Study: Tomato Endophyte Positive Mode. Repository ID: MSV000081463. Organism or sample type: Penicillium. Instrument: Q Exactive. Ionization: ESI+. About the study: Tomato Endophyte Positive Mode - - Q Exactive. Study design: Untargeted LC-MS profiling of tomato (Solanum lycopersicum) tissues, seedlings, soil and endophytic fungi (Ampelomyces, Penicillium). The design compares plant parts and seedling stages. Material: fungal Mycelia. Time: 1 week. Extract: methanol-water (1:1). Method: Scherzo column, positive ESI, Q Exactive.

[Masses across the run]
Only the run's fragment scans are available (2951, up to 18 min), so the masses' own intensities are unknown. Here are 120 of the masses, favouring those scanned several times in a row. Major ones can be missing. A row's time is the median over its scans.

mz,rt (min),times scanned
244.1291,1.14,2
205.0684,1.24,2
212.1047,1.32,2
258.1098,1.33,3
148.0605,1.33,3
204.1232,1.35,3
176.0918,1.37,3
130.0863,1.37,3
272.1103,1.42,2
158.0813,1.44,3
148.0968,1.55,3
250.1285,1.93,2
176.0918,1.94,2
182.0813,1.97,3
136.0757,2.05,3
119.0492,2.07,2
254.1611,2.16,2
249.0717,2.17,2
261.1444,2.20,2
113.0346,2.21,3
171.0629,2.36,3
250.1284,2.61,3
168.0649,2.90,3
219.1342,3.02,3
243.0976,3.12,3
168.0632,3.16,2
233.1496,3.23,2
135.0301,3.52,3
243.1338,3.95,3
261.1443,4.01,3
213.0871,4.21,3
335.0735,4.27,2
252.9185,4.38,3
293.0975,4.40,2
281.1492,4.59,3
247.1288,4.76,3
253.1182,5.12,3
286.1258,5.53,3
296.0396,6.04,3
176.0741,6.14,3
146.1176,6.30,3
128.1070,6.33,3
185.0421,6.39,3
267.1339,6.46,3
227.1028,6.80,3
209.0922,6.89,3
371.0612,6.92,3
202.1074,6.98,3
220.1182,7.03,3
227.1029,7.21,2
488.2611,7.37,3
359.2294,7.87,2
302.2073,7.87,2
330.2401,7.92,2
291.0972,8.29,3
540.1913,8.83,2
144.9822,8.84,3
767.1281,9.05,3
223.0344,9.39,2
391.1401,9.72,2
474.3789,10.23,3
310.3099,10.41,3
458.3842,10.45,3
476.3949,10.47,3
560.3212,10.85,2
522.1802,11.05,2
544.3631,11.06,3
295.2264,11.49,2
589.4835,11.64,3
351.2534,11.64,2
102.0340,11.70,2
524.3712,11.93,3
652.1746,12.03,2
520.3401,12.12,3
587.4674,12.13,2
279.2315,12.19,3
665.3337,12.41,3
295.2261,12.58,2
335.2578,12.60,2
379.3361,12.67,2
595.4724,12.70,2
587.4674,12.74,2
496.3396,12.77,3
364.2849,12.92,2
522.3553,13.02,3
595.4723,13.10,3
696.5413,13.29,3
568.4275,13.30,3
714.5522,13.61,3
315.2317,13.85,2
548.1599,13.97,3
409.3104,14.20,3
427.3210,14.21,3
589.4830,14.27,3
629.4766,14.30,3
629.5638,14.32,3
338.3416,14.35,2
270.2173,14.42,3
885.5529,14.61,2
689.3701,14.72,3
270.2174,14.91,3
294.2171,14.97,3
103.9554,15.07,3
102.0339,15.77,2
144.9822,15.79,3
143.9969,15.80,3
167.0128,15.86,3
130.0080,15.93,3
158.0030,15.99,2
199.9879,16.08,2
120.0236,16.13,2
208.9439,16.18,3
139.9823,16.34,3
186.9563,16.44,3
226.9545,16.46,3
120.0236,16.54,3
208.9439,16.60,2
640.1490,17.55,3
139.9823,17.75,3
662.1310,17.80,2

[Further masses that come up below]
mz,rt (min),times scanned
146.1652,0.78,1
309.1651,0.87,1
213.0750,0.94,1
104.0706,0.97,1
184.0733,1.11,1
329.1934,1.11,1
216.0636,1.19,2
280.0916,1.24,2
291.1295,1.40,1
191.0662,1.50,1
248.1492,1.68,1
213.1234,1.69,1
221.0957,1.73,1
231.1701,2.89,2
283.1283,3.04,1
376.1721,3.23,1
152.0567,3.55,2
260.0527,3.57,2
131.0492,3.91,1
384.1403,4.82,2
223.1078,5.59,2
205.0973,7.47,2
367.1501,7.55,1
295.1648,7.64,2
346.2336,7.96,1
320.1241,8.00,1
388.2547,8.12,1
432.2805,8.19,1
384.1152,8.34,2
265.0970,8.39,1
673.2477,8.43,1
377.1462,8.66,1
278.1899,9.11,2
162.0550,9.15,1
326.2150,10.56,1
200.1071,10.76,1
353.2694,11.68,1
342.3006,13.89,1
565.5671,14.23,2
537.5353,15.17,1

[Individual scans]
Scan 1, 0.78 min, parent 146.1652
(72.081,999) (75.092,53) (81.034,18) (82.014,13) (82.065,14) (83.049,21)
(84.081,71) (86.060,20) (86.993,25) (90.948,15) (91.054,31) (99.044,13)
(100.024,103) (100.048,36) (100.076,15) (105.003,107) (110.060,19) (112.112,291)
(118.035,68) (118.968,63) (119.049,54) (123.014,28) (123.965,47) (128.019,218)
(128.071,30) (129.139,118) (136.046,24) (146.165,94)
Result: Likely spermidine, NCCCCNCCCN (C7H19N3, [M+H]+). Estimated probability 0.90. Likely class: Organonitrogen compounds.
Assigned peaks: 72.081 C4H10N+ from *CCCCN; 75.092 C3H11N2+ (loss of C4H9N); 129.139 C7H17N2+ (loss of NH3); 146.165 precursor
Structure candidates for C7H19N3 [M+H]+, most likely first: spermidine, NCCCCNCCCN, p=90%; something else, p=10%

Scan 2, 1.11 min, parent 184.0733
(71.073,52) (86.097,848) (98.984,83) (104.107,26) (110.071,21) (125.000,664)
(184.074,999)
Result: Putatively Phosphocholine (C5H15NO4P, [M]+): P(=O)(O)(O)OCC[N+](C)(C)C. Compound class: Organic nitrogen compounds / Organonitrogen compounds.
Assigned peaks: 86.097 C5H12N+ (loss of H3PO4); 98.984 H4O4P+ (loss of C5H11N); 104.107 C5H14NO+ choline; 125.000 C2H6O4P+ (loss of C3H9N); 184.074 precursor

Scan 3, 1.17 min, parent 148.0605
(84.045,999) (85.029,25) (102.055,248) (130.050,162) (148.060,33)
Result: [M+H]+ of C5H9NO4: glutamic acid, NC(CCC(=O)O)C(=O)O. Estimated probability 0.94. Likely class: Carboxylic acids and derivatives.
Assigned peaks: 84.045 C4H6NO+ (loss of CH2O2 + H2O); 102.055 C4H8NO2+ (loss of CH2O2); 130.050 C5H8NO3+ (loss of H2O); 148.060 precursor
Structure candidates for C5H9NO4 [M+H]+, most likely first: glutamic acid, NC(CCC(=O)O)C(=O)O, p=94%; something else, p=6%

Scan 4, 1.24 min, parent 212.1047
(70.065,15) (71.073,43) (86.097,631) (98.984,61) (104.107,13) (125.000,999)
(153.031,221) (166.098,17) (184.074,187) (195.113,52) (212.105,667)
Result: Likely 2-[ethoxy(hydroxy)phosphoryl]oxyethyl-trimethylazanium, CCOP(=O)(O)OCC[N+](C)(C)C (C7H19NO4P, [M]+). Estimated probability 0.78.
Assigned peaks: 86.097 C5H12N+; 98.984 H4O4P+; 125.000 C2H6O4P+ (loss of C5H13N); 153.031 C4H10O4P+ from *CCOP(=O)(O)OCC; 184.074 C5H15NO4P+ phosphocholine head group; 212.105 precursor
Structure candidates for C7H19NO4P [M]+, most likely first: 2-[ethoxy(hydroxy)phosphoryl]oxyethyl-trimethylazanium, CCOP(=O)(O)OCC[N+](C)(C)C, p=78%; something else, p=22%

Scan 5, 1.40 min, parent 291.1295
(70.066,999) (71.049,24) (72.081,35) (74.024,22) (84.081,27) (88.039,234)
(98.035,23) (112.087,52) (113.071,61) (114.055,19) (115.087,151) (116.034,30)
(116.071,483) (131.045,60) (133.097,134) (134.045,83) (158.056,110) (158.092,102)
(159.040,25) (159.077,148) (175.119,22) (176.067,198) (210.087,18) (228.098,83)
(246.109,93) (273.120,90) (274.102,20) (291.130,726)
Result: Putatively Argininosuccinic acid (C10H18N4O6, [M+H]+): N=C(NCCCC(N)C(=O)O)NC(CC(=O)O)C(=O)O. (Carboxylic acids and derivatives).
Assigned peaks: 70.066 C4H8N+; 72.081 C4H10N+; 88.039 C3H6NO2+; 98.035 C3H4N3O+; 112.087 C5H10N3+; 113.071 C5H9N2O+; 114.055 C5H8NO2+; 115.087 C5H11N2O+; 116.071 C5H10NO2+ from *CCCC(N)C(=O)O; 131.045 C4H7N2O3+; 133.097 C5H13N2O2+ from *NCCCC(N)C(=O)O; 134.045 C4H8NO4+ from *NC(CC(=O)O)C(=O)O; 158.056 C5H8N3O3+; 159.077 C6H11N2O3+; 176.067 C5H10N3O4+ from *NC(=N)NC(CC(=O)O)C(=O)O; 210.087 C9H12N3O3+; 228.098 C9H14N3O4+ (loss of CH5NO2); 246.109 C9H16N3O5+ (loss of CH3NO); 273.120 C10H17N4O5+ (loss of H2O); 291.130 precursor

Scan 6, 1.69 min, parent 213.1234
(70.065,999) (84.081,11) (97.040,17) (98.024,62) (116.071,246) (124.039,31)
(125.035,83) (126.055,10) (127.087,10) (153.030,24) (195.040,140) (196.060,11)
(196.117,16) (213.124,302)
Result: Likely Pro-Pro, O=C(O)C1CCCN1C(=O)C1CCCN1 or a close isomer (C10H16N2O3, [M+H]+). Estimated probability 0.72. Likely class: Carboxylic acids and derivatives.
Assigned peaks: 70.065 C4H8N+; 98.024 C4H4NO2+; 116.071 C5H10NO2+ (loss of C5H7NO); 125.035 C5H5N2O2+ (loss of C5H12O); 213.124 precursor

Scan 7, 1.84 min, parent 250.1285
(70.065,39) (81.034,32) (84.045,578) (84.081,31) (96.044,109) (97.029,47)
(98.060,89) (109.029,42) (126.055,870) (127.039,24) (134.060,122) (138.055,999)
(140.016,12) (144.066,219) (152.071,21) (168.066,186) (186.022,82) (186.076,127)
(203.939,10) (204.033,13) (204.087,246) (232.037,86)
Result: [M+H]+ of C10H19NO6; a weak lead is CCOC1OC(CO)C(O)C(O)C1NC(C)=O or something close to it. Estimated probability 0.52. Likely class: Organooxygen compounds.
Assigned peaks: 84.045 C4H6NO+; 96.044 C5H6NO+; 97.029 C5H5O2+; 98.060 C5H8NO+; 109.029 C6H5O2+; 126.055 C6H8NO2+; 134.060 C8H8NO+; 138.055 C7H8NO2+; 144.066 C6H10NO3+; 168.066 C8H10NO3+; 186.076 C8H12NO4+; 204.087 C8H14NO5+ (loss of C2H6O)
Structure candidates for C10H19NO6 [M+H]+, most likely first: CCOC1OC(CO)C(O)C(O)C1NC(C)=O, p=41%; something else, p=59%

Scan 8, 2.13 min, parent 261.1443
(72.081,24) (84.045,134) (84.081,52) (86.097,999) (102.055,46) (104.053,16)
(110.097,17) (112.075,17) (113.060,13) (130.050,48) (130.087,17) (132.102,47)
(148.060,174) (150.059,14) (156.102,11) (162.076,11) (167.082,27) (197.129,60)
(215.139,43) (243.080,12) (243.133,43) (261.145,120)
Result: C11H20N2O5, [M+H]+: Leu-Glu or an isomer (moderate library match). O=C(NC(CCC(=O)O)C(=O)O)C(N)CC(C)C The isomer Isoleucylglutamate (CCC(C)C(N)C(=O)NC(CCC(=O)O)C(=O)O) fits about as well. (Organic acids and derivatives / Carboxylic acids and derivatives).
Assigned peaks: 72.081 C4H10N+; 84.045 C4H6NO+; 84.081 C5H10N+; 86.097 C5H12N+; 102.055 C4H8NO2+; 130.050 C5H8NO3+; 130.087 C6H12NO2+; 148.060 C5H10NO4+; 162.076 C6H12NO4+ (loss of C5H9NO); 215.139 C10H19N2O3+ (loss of CH2O2); 243.133 C11H19N2O4+ (loss of H2O); 261.145 precursor

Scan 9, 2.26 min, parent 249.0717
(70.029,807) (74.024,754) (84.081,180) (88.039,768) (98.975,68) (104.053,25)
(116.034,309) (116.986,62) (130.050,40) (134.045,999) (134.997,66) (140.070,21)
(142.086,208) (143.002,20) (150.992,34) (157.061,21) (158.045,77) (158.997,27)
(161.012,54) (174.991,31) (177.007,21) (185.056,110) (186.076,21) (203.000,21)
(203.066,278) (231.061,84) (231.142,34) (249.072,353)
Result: [M+H]+ of C8H12N2O7. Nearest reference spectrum Aspartyl-Aspartate, NC(CC(=O)O)C(=O)NC(CC(=O)O)C(=O)O; the fit is partial, so an isomer is as likely. Compound class: Carboxylic acids and derivatives.
Assigned peaks: 70.029 C3H4NO+; 74.024 C2H4NO2+; 84.081 C5H10N+; 88.039 C3H6NO2+; 116.034 C4H6NO3+; 130.050 C5H8NO3+; 134.045 C4H8NO4+; 158.045 C6H8NO4+ (loss of C2H5NO3); 185.056 C7H9N2O4+ (loss of CH2O2 + H2O); 203.066 C7H11N2O5+ (loss of CH2O2); 231.061 C8H11N2O6+ (loss of H2O); 249.072 precursor

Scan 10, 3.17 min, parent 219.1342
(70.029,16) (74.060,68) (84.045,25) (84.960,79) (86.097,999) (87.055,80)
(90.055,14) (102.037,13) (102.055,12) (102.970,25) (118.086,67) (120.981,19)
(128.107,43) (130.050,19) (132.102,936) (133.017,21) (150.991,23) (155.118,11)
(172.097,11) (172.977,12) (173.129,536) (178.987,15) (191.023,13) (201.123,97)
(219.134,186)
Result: [M+H]+ of C9H18N2O4. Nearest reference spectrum Serylleucine, OC(=O)C(CC(C)C)NC(=O)C(N)CO; the fit is partial, so an isomer is as likely. Belongs to Organic acids and derivatives > Carboxylic acids and derivatives.
Assigned peaks: 86.097 C5H12N+; 87.055 C3H7N2O+; 132.102 C6H14NO2+ (loss of C3H5NO2); 155.118 C8H15N2O+ (loss of CH2O2 + H2O); 173.129 C8H17N2O2+ (loss of CH2O2); 201.123 C9H17N2O3+ (loss of H2O); 219.134 precursor

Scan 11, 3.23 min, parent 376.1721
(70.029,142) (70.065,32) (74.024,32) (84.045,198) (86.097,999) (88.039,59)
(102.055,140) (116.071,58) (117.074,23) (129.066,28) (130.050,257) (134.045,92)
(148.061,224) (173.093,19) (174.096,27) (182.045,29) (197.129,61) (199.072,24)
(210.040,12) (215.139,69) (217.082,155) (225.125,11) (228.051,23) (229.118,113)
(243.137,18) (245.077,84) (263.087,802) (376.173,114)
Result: [M+H]+ of C15H25N3O8; a weak lead is Ile-Asp-Glu, CCC(C)C(N)C(=O)NC(CC(=O)O)C(=O)NC(CCC(=O)O)C(=O)O or something close to it. Estimated probability 0.52. Likely class: Polypeptides.
Assigned peaks: 70.029 C3H4NO+; 84.045 C4H6NO+; 86.097 C5H12N+; 88.039 C3H6NO2+; 102.055 C4H8NO2+; 116.071 C5H10NO2+; 130.050 C5H8NO3+; 134.045 C4H8NO4+; 148.061 C5H10NO4+; 197.129 C10H17N2O2+; 215.139 C10H19N2O3+; 217.082 C8H13N2O5+; 229.118 C10H17N2O4+; 245.077 C9H13N2O6+; 263.087 C9H15N2O7+; 376.173 precursor
Structure candidates for C15H25N3O8 [M+H]+, most likely first: Ile-Asp-Glu, CCC(C)C(N)C(=O)NC(CC(=O)O)C(=O)NC(CCC(=O)O)C(=O)O, p=38%; Leu-Asp-Glu, CC(C)CC(N)C(=O)NC(CC(=O)O)C(=O)NC(CCC(=O)O)C(=O)O, p=5%; something else, p=57%

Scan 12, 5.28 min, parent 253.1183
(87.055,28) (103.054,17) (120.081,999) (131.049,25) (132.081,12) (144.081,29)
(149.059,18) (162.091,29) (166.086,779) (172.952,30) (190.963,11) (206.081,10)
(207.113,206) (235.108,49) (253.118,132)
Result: [M+H]+ of C12H16N2O4. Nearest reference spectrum Ser-phe, NC(CO)C(=O)NC(Cc1ccccc1)C(=O)O; the fit is partial, so an isomer is as likely. Belongs to Organic acids and derivatives > Carboxylic acids and derivatives.
Assigned peaks: 87.055 C3H7N2O+; 120.081 C8H10N+; 131.049 C9H7O+; 144.081 C10H10N+; 149.059 C9H9O2+; 162.091 C10H12NO+ (loss of C2H5NO3); 166.086 C9H12NO2+ (loss of C3H5NO2); 207.113 C11H15N2O2+ (loss of CH2O2); 235.108 C12H15N2O3+ (loss of H2O); 253.118 precursor

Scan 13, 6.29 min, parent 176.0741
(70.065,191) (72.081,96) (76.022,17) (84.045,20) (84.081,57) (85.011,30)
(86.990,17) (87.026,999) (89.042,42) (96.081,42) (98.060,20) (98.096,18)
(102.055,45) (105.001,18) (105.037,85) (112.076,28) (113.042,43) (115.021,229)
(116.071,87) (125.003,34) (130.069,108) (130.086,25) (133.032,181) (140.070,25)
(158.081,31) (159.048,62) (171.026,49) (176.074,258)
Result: Tentatively 2,5,5-trimethylthiazolidine-4-carboxylic acid, CC1NC(C(=O)O)C(C)(C)S1 (C7H13NO2S, [M+H]+). Estimated probability 0.66. Likely class: Carboxylic acids and derivatives.
Assigned peaks: 70.065 C4H8N+; 72.081 C4H10N+; 84.081 C5H10N+ (loss of C2H4O2S); 87.026 C4H7S+ (loss of C3H7NO2); 89.042 C4H9S+ (loss of C3H5NO2); 96.081 C6H10N+ (loss of CH4O2S); 102.055 C4H8NO2+ (loss of C3H6S); 105.037 C4H9OS+ (loss of C3H5NO); 113.042 C6H9S+ (loss of CH5NO2); 115.021 C5H7OS+ (loss of C2H7NO); 116.071 C5H10NO2+ (loss of C2H4S); 130.069 C6H12NS+ (loss of CH2O2); 133.032 C5H9O2S+ (loss of C2H5N); 159.048 C7H11O2S+ (loss of NH3); 176.074 precursor
Structure candidates for C7H13NO2S [M+H]+, most likely first: 2,5,5-trimethylthiazolidine-4-carboxylic acid, CC1NC(C(=O)O)C(C)(C)S1, p=66%; 5,6-dimethylthiomorpholine-3-carboxylic acid, CC1NC(C(=O)O)CSC1C, p=4%; something else, p=30%

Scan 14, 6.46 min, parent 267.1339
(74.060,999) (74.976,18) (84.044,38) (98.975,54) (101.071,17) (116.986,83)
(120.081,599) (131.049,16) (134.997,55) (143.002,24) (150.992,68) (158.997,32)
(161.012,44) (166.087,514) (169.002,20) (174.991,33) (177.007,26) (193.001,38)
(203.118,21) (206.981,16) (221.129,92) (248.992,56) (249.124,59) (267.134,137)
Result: Level 3: C13H18N2O4 | [M+H]+ | H-Thr-Phe-OH or isomer | CC(O)C(N)C(=O)NC(Cc1ccccc1)C(=O)O. Compound class: Organic acids and derivatives > Carboxylic acids and derivatives.
Assigned peaks: 74.060 C3H8NO+; 84.044 C4H6NO+; 101.071 C4H9N2O+; 120.081 C8H10N+; 131.049 C9H7O+; 166.087 C9H12NO2+; 203.118 C12H15N2O+ (loss of CH2O2 + H2O); 221.129 C12H17N2O2+ (loss of CH2O2); 249.124 C13H17N2O3+ (loss of H2O); 267.134 precursor

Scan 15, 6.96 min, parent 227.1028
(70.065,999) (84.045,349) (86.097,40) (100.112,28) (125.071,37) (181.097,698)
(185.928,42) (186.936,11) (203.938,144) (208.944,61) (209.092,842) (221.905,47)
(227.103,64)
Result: [M+H]+ of C10H14N2O4; a weak lead is Cyclo(Pro-Glu), O=C(O)CCC1NC(=O)C2CCCN2C1=O or something close to it. Estimated probability 0.62. Likely class: Carboxylic acids and derivatives.
Assigned peaks: 70.065 C4H8N+; 84.045 C4H6NO+; 86.097 C5H12N+; 181.097 C9H13N2O2+ (loss of CH2O2); 209.092 C10H13N2O3+ (loss of H2O); 227.103 precursor

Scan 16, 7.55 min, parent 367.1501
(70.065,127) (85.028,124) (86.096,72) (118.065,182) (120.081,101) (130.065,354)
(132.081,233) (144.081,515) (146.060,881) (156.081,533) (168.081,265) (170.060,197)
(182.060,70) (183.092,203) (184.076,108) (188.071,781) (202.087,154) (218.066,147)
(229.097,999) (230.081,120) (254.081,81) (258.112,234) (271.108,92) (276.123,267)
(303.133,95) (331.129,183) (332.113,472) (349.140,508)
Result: Level 3: C17H22N2O7 | [M+H]+ | 1-beta-D-Glucopyranosyl-L-tryptophan or isomer | NC(Cc1cn(C2OC(CO)C(O)C(O)C2O)c2ccccc12)C(=O)O. Belongs to Nucleoside and nucleotide analogues.
Assigned peaks: 85.028 C4H5O2+; 118.065 C8H8N+; 130.065 C9H8N+; 132.081 C9H10N+; 144.081 C10H10N+; 146.060 C9H8NO+; 156.081 C11H10N+; 168.081 C12H10N+; 170.060 C11H8NO+; 182.060 C12H8NO+; 183.092 C12H11N2+; 184.076 C12H10NO+; 188.071 C11H10NO2+; 202.087 C12H12NO2+; 218.066 C8H12NO6+; 229.097 C13H13N2O2+; 230.081 C13H12NO3+; 258.112 C15H16NO3+; 276.123 C15H18NO4+ (loss of C2H5NO3); 303.133 C16H19N2O4+ (loss of CH2O2 + H2O); 332.113 C17H18NO6+ (loss of H2O + NH3)

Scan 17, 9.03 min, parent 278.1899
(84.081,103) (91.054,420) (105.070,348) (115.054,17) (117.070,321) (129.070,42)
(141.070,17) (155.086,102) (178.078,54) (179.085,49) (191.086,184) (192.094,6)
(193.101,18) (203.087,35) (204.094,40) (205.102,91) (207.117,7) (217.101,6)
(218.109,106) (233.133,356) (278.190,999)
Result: [M+H]+ of Amitriptyline (C20H23N); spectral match. C(C=C1c2ccccc2CCc2ccccc21)CN(C)C. (Benzenoids / Dibenzocycloheptenes).
Assigned peaks: 84.081 C5H10N+; 91.054 C7H7+ benzyl/tropylium; 105.070 C8H9+; 115.054 C9H7+; 117.070 C9H9+; 129.070 C10H9+; 141.070 C11H9+; 155.086 C12H11+; 178.078 C14H10+•; 179.085 C14H11+ (loss of C6H13N); 191.086 C15H11+ (loss of C5H13N); 193.101 C15H13+ (loss of C5H11N); 205.102 C16H13+ from *C=C1c2ccccc2CCc2ccccc21; 207.117 C16H15+ from *C=C1c2ccccc2CCc2ccccc21; 218.109 C17H14+•; 233.133 C18H17+ (loss of C2H7N); 278.190 precursor

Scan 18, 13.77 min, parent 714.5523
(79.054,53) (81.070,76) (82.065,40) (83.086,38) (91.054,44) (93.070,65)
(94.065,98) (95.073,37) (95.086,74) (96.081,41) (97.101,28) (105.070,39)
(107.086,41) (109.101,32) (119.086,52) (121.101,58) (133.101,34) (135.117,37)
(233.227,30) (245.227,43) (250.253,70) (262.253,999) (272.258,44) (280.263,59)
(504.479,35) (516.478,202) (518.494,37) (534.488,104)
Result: A weak lead: HexCer 34:2;O3, C40H75NO9, [M+H]+. Estimated probability 0.62.
Assigned peaks: 79.054 C6H7+; 81.070 C6H9+; 91.054 C7H7+; 93.070 C7H9+; 94.065 C6H8N+; 95.086 C7H11+; 96.081 C6H10N+; 107.086 C8H11+; 119.086 C9H11+; 121.101 C9H13+; 245.227 C18H29+; 250.253 C17H32N+; 262.253 C18H32N+; 272.258 C16H34NO2+; 280.263 C18H34NO+; 516.478 C34H62NO2+; 534.488 C34H64NO3+

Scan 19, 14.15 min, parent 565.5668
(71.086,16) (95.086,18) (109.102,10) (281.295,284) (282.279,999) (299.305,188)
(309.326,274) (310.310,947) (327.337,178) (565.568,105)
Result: Likely N-[2-(hexadecanoylamino)ethyl]octadecanamide, CCCCCCCCCCCCCCCCCC(=O)NCCNC(=O)CCCCCCCCCCCCCCC or a close isomer (C36H72N2O2, [M+H]+). Estimated probability 0.73. Likely class: Fatty Acyls.
Assigned peaks: 281.295 C18H37N2+; 282.279 C18H36NO+; 299.305 C18H39N2O+; 309.326 C20H41N2+; 310.310 C20H40NO+; 327.337 C20H43N2O+; 565.568 precursor

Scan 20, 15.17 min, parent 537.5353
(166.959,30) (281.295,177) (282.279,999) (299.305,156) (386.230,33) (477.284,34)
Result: Likely N-[2-(hexadecanoylamino)ethyl]hexadecanamide, CCCCCCCCCCCCCCCC(=O)NCCNC(=O)CCCCCCCCCCCCCCC or a close isomer (C34H68N2O2, [M+H]+). Estimated probability 0.72. Likely class: Fatty Acyls.
Assigned peaks: 281.295 C18H37N2+; 282.279 C18H36NO+

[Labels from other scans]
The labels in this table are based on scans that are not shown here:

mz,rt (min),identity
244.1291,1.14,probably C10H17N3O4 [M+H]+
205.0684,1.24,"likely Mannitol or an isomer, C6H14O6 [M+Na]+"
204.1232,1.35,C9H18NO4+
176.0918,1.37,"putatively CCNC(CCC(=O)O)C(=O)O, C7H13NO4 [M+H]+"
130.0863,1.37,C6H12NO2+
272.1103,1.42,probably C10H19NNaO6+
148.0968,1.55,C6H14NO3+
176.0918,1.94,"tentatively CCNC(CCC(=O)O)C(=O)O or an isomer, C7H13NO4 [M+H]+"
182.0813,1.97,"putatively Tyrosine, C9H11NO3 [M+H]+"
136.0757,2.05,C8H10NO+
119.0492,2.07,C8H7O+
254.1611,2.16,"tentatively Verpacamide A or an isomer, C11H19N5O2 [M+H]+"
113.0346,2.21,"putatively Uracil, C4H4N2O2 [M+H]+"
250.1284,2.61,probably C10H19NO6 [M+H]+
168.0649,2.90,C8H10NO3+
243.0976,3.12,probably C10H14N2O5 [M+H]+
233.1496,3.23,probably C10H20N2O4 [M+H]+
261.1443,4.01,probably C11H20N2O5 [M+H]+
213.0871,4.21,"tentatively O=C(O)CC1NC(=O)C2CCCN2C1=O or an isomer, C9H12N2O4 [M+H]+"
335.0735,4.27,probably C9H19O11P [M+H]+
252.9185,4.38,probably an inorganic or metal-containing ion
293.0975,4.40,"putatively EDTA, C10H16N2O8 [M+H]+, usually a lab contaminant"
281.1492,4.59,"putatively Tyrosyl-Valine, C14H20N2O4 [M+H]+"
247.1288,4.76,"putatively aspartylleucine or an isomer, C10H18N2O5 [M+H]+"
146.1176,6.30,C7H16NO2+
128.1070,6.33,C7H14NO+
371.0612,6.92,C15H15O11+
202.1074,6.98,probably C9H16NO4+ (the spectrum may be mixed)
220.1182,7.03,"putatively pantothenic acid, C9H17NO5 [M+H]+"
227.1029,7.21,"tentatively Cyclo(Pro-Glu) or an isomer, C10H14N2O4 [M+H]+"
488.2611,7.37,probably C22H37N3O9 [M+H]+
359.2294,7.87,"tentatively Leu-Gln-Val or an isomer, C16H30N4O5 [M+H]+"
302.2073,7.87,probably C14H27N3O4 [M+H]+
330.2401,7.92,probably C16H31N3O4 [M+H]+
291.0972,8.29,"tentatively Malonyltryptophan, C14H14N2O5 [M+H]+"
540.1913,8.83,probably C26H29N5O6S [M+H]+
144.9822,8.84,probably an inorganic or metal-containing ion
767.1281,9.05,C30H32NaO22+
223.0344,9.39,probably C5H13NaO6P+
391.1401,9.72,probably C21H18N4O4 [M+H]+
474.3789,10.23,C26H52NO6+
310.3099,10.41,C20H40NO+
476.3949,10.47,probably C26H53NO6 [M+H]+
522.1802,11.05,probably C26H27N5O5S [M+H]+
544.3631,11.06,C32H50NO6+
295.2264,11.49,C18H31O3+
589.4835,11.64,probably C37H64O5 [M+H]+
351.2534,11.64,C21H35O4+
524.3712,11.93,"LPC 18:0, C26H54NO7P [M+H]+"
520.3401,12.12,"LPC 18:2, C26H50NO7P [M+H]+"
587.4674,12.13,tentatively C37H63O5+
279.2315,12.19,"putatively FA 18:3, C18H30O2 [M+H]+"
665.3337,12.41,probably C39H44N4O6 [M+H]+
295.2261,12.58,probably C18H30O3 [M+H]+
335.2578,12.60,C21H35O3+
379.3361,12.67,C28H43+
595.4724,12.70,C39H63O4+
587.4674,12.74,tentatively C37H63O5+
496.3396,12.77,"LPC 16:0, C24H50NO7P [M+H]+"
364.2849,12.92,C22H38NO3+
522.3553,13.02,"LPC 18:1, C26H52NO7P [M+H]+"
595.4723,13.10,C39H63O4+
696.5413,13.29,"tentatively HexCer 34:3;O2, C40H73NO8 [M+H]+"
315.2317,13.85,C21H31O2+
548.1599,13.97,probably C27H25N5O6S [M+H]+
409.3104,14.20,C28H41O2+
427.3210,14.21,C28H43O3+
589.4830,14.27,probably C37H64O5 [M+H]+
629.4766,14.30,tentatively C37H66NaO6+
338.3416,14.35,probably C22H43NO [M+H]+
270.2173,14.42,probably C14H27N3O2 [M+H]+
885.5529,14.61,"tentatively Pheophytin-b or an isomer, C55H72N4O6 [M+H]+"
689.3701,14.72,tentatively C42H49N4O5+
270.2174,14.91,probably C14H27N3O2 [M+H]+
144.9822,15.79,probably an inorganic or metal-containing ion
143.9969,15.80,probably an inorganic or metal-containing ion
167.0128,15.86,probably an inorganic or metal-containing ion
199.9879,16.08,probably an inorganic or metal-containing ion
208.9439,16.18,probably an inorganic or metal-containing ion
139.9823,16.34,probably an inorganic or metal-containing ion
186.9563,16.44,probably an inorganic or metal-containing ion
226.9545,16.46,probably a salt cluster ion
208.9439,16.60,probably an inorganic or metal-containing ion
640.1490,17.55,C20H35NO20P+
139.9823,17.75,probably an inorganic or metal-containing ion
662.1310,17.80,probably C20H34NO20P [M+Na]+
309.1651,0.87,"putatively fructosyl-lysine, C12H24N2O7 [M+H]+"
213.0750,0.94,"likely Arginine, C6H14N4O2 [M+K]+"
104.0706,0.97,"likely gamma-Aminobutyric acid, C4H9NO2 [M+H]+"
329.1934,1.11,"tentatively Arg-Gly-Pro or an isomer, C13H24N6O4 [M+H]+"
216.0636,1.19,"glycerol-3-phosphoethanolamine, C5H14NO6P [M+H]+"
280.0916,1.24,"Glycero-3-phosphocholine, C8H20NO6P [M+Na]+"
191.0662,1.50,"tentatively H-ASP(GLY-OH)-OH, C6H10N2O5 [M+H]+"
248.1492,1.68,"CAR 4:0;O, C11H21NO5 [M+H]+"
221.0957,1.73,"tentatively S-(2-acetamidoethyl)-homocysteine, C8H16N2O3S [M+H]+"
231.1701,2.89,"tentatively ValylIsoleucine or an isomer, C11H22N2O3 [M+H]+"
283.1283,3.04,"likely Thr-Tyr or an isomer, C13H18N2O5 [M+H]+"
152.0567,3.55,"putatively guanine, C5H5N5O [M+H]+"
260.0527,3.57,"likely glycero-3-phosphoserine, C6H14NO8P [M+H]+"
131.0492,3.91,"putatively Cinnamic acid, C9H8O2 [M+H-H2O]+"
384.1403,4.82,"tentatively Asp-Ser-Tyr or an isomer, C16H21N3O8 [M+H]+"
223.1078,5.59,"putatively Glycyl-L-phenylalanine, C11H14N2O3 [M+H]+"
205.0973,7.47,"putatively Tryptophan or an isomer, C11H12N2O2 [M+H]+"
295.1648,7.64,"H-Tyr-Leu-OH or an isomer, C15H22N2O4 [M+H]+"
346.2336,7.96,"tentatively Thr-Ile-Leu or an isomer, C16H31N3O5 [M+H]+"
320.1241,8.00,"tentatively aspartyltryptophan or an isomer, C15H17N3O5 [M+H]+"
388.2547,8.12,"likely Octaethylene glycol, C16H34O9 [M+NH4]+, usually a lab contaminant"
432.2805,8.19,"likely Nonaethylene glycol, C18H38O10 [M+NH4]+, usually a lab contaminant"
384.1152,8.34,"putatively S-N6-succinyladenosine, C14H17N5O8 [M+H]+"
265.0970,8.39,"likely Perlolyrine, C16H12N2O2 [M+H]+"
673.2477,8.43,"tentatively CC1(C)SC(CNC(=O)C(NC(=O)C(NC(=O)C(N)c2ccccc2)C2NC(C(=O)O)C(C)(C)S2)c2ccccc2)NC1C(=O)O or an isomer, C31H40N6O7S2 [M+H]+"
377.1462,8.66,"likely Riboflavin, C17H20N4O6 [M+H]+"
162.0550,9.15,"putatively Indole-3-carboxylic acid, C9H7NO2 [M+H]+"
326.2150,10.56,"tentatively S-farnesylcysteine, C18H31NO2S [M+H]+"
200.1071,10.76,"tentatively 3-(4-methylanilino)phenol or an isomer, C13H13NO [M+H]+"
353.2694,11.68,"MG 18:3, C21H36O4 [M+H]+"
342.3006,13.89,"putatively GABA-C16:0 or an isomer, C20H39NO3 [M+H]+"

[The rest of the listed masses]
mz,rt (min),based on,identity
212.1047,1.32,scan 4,"likely 2-[ethoxy(hydroxy)phosphoryl]oxyethyl-trimethylazanium, C7H19NO4P [M]+"
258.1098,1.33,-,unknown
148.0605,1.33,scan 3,"glutamic acid, C5H9NO4 [M+H]+"
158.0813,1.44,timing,probably [M+H-H2O]+ of the molecule that gives 176.0918 (putatively CCNC(CCC(=O)O)C(=O)O)
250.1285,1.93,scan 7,"tentatively CCOC1OC(CO)C(O)C(O)C1NC(C)=O or an isomer, C10H19NO6 [M+H]+"
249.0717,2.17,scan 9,"tentatively Aspartyl-Aspartate or an isomer, C8H12N2O7 [M+H]+"
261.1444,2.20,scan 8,"tentatively Leu-Glu or an isomer, C11H20N2O5 [M+H]+"
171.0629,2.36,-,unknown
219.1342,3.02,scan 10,"tentatively Serylleucine or an isomer, C9H18N2O4 [M+H]+"
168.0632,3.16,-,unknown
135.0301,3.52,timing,probably [M+H-NH3]+ of the molecule that gives 152.0567 (putatively guanine)
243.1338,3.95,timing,probably [M+H-H2O]+ of the molecule that gives 261.1443 (C11H20N2O5)
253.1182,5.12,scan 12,"tentatively Ser-phe or an isomer, C12H16N2O4 [M+H]+"
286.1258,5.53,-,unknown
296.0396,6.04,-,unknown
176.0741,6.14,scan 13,"tentatively 2,5,5-trimethylthiazolidine-4-carboxylic acid, C7H13NO2S [M+H]+"
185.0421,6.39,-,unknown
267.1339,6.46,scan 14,"tentatively H-Thr-Phe-OH or an isomer, C13H18N2O4 [M+H]+"
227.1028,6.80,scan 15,"tentatively Cyclo(Pro-Glu) or an isomer, C10H14N2O4 [M+H]+"
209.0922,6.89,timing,probably [M+H-H2O]+ of the molecule that gives 227.1028 (tentatively Cyclo(Pro-Glu) or an isomer)
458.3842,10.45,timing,probably [M+H-H2O]+ of the molecule that gives 476.3949 (C26H53NO6)
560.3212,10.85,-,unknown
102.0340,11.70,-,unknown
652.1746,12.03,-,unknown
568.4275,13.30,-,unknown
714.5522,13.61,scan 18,"tentatively HexCer 34:2;O3, C40H75NO9 [M+H]+"
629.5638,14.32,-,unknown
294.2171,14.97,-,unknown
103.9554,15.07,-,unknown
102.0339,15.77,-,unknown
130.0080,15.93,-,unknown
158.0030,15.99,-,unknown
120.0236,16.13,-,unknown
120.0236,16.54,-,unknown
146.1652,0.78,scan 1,"likely spermidine, C7H19N3 [M+H]+"
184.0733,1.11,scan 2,"putatively Phosphocholine, C5H15NO4P [M]+"
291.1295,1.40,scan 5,"putatively Argininosuccinic acid, C10H18N4O6 [M+H]+"
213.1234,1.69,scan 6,"likely Pro-Pro or an isomer, C10H16N2O3 [M+H]+"
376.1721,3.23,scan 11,"tentatively Ile-Asp-Glu or an isomer, C15H25N3O8 [M+H]+"
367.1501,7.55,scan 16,"tentatively 1-beta-D-Glucopyranosyl-L-tryptophan or an isomer, C17H22N2O7 [M+H]+"
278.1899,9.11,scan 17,"putatively Amitriptyline, C20H23N [M+H]+"
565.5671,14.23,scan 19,"likely N-[2-(hexadecanoylamino)ethyl]octadecanamide or an isomer, C36H72N2O2 [M+H]+, usually a lab contaminant"
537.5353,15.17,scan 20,"likely N-[2-(hexadecanoylamino)ethyl]hexadecanamide or an isomer, C34H68N2O2 [M+H]+, usually a lab contaminant"

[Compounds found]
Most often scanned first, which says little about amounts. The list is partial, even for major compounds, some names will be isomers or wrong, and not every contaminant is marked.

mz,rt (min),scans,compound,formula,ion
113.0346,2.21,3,putatively Uracil,C4H4N2O2,[M+H]+
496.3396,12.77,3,LPC 16:0,C24H50NO7P,[M+H]+
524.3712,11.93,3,LPC 18:0,C26H54NO7P,[M+H]+
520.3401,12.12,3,LPC 18:2,C26H50NO7P,[M+H]+
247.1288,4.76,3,putatively aspartylleucine or an isomer,C10H18N2O5,[M+H]+
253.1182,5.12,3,tentatively Ser-phe or an isomer,C12H16N2O4,[M+H]+
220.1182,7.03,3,putatively pantothenic acid,C9H17NO5,[M+H]+
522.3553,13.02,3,LPC 18:1,C26H52NO7P,[M+H]+
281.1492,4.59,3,putatively Tyrosyl-Valine,C14H20N2O4,[M+H]+
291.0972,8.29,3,tentatively Malonyltryptophan,C14H14N2O5,[M+H]+
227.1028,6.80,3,tentatively Cyclo(Pro-Glu) or an isomer,C10H14N2O4,[M+H]+
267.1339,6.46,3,tentatively H-Thr-Phe-OH or an isomer,C13H18N2O4,[M+H]+
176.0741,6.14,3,"tentatively 2,5,5-trimethylthiazolidine-4-carboxylic acid",C7H13NO2S,[M+H]+
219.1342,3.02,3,tentatively Serylleucine or an isomer,C9H18N2O4,[M+H]+
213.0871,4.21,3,tentatively O=C(O)CC1NC(=O)C2CCCN2C1=O or an isomer,C9H12N2O4,[M+H]+
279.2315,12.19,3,putatively FA 18:3,C18H30O2,[M+H]+
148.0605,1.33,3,glutamic acid,C5H9NO4,[M+H]+
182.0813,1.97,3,putatively Tyrosine,C9H11NO3,[M+H]+
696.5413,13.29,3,tentatively HexCer 34:3;O2,C40H73NO8,[M+H]+
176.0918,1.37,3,putatively CCNC(CCC(=O)O)C(=O)O,C7H13NO4,[M+H]+
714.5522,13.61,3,tentatively HexCer 34:2;O3,C40H75NO9,[M+H]+
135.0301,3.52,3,putatively guanine,C5H5N5O,probably [M+H-NH3]+
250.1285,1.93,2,tentatively CCOC1OC(CO)C(O)C(O)C1NC(C)=O or an isomer,C10H19NO6,[M+H]+
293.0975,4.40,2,"putatively EDTA, usually a lab contaminant",C10H16N2O8,[M+H]+
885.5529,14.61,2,tentatively Pheophytin-b or an isomer,C55H72N4O6,[M+H]+
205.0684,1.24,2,likely Mannitol or an isomer,C6H14O6,[M+Na]+
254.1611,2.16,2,tentatively Verpacamide A or an isomer,C11H19N5O2,[M+H]+
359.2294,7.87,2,tentatively Leu-Gln-Val or an isomer,C16H30N4O5,[M+H]+
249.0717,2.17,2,tentatively Aspartyl-Aspartate or an isomer,C8H12N2O7,[M+H]+
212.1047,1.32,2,likely 2-[ethoxy(hydroxy)phosphoryl]oxyethyl-trimethylazanium,C7H19NO4P,[M]+
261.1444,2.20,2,tentatively Leu-Glu or an isomer,C11H20N2O5,[M+H]+
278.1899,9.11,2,putatively Amitriptyline,C20H23N,[M+H]+
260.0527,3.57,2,likely glycero-3-phosphoserine,C6H14NO8P,[M+H]+
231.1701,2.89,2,tentatively ValylIsoleucine or an isomer,C11H22N2O3,[M+H]+
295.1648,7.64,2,H-Tyr-Leu-OH or an isomer,C15H22N2O4,[M+H]+
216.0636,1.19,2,glycerol-3-phosphoethanolamine,C5H14NO6P,[M+H]+
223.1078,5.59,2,putatively Glycyl-L-phenylalanine,C11H14N2O3,[M+H]+
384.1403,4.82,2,tentatively Asp-Ser-Tyr or an isomer,C16H21N3O8,[M+H]+
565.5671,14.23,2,"likely N-[2-(hexadecanoylamino)ethyl]octadecanamide or an isomer, usually a lab contaminant",C36H72N2O2,[M+H]+
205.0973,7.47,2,putatively Tryptophan or an isomer,C11H12N2O2,[M+H]+
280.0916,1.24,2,Glycero-3-phosphocholine,C8H20NO6P,[M+Na]+
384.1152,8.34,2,putatively S-N6-succinyladenosine,C14H17N5O8,[M+H]+
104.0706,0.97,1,likely gamma-Aminobutyric acid,C4H9NO2,[M+H]+
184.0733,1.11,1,putatively Phosphocholine,C5H15NO4P,[M]+
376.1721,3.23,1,tentatively Ile-Asp-Glu or an isomer,C15H25N3O8,[M+H]+
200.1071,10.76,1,tentatively 3-(4-methylanilino)phenol or an isomer,C13H13NO,[M+H]+
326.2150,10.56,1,tentatively S-farnesylcysteine,C18H31NO2S,[M+H]+
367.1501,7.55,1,tentatively 1-beta-D-Glucopyranosyl-L-tryptophan or an isomer,C17H22N2O7,[M+H]+
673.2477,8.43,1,tentatively CC1(C)SC(CNC(=O)C(NC(=O)C(NC(=O)C(N)c2ccccc2)C2NC(C(=O)O)C(C)(C)S2)c2ccccc2)NC1C(=O)O or an isomer,C31H40N6O7S2,[M+H]+
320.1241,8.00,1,tentatively aspartyltryptophan or an isomer,C15H17N3O5,[M+H]+
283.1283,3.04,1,likely Thr-Tyr or an isomer,C13H18N2O5,[M+H]+
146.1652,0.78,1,likely spermidine,C7H19N3,[M+H]+
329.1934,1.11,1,tentatively Arg-Gly-Pro or an isomer,C13H24N6O4,[M+H]+
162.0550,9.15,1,putatively Indole-3-carboxylic acid,C9H7NO2,[M+H]+
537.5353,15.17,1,"likely N-[2-(hexadecanoylamino)ethyl]hexadecanamide or an isomer, usually a lab contaminant",C34H68N2O2,[M+H]+
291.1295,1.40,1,putatively Argininosuccinic acid,C10H18N4O6,[M+H]+
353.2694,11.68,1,MG 18:3,C21H36O4,[M+H]+
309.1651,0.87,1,putatively fructosyl-lysine,C12H24N2O7,[M+H]+
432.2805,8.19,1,"likely Nonaethylene glycol, usually a lab contaminant",C18H38O10,[M+NH4]+
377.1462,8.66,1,likely Riboflavin,C17H20N4O6,[M+H]+
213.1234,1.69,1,likely Pro-Pro or an isomer,C10H16N2O3,[M+H]+
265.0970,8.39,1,likely Perlolyrine,C16H12N2O2,[M+H]+
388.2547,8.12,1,"likely Octaethylene glycol, usually a lab contaminant",C16H34O9,[M+NH4]+
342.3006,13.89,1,putatively GABA-C16:0 or an isomer,C20H39NO3,[M+H]+
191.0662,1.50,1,tentatively H-ASP(GLY-OH)-OH,C6H10N2O5,[M+H]+
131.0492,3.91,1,putatively Cinnamic acid,C9H8O2,[M+H-H2O]+
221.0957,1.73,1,tentatively S-(2-acetamidoethyl)-homocysteine,C8H16N2O3S,[M+H]+
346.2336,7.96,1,tentatively Thr-Ile-Leu or an isomer,C16H31N3O5,[M+H]+
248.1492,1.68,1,CAR 4:0;O,C11H21NO5,[M+H]+
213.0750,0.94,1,likely Arginine,C6H14N4O2,[M+K]+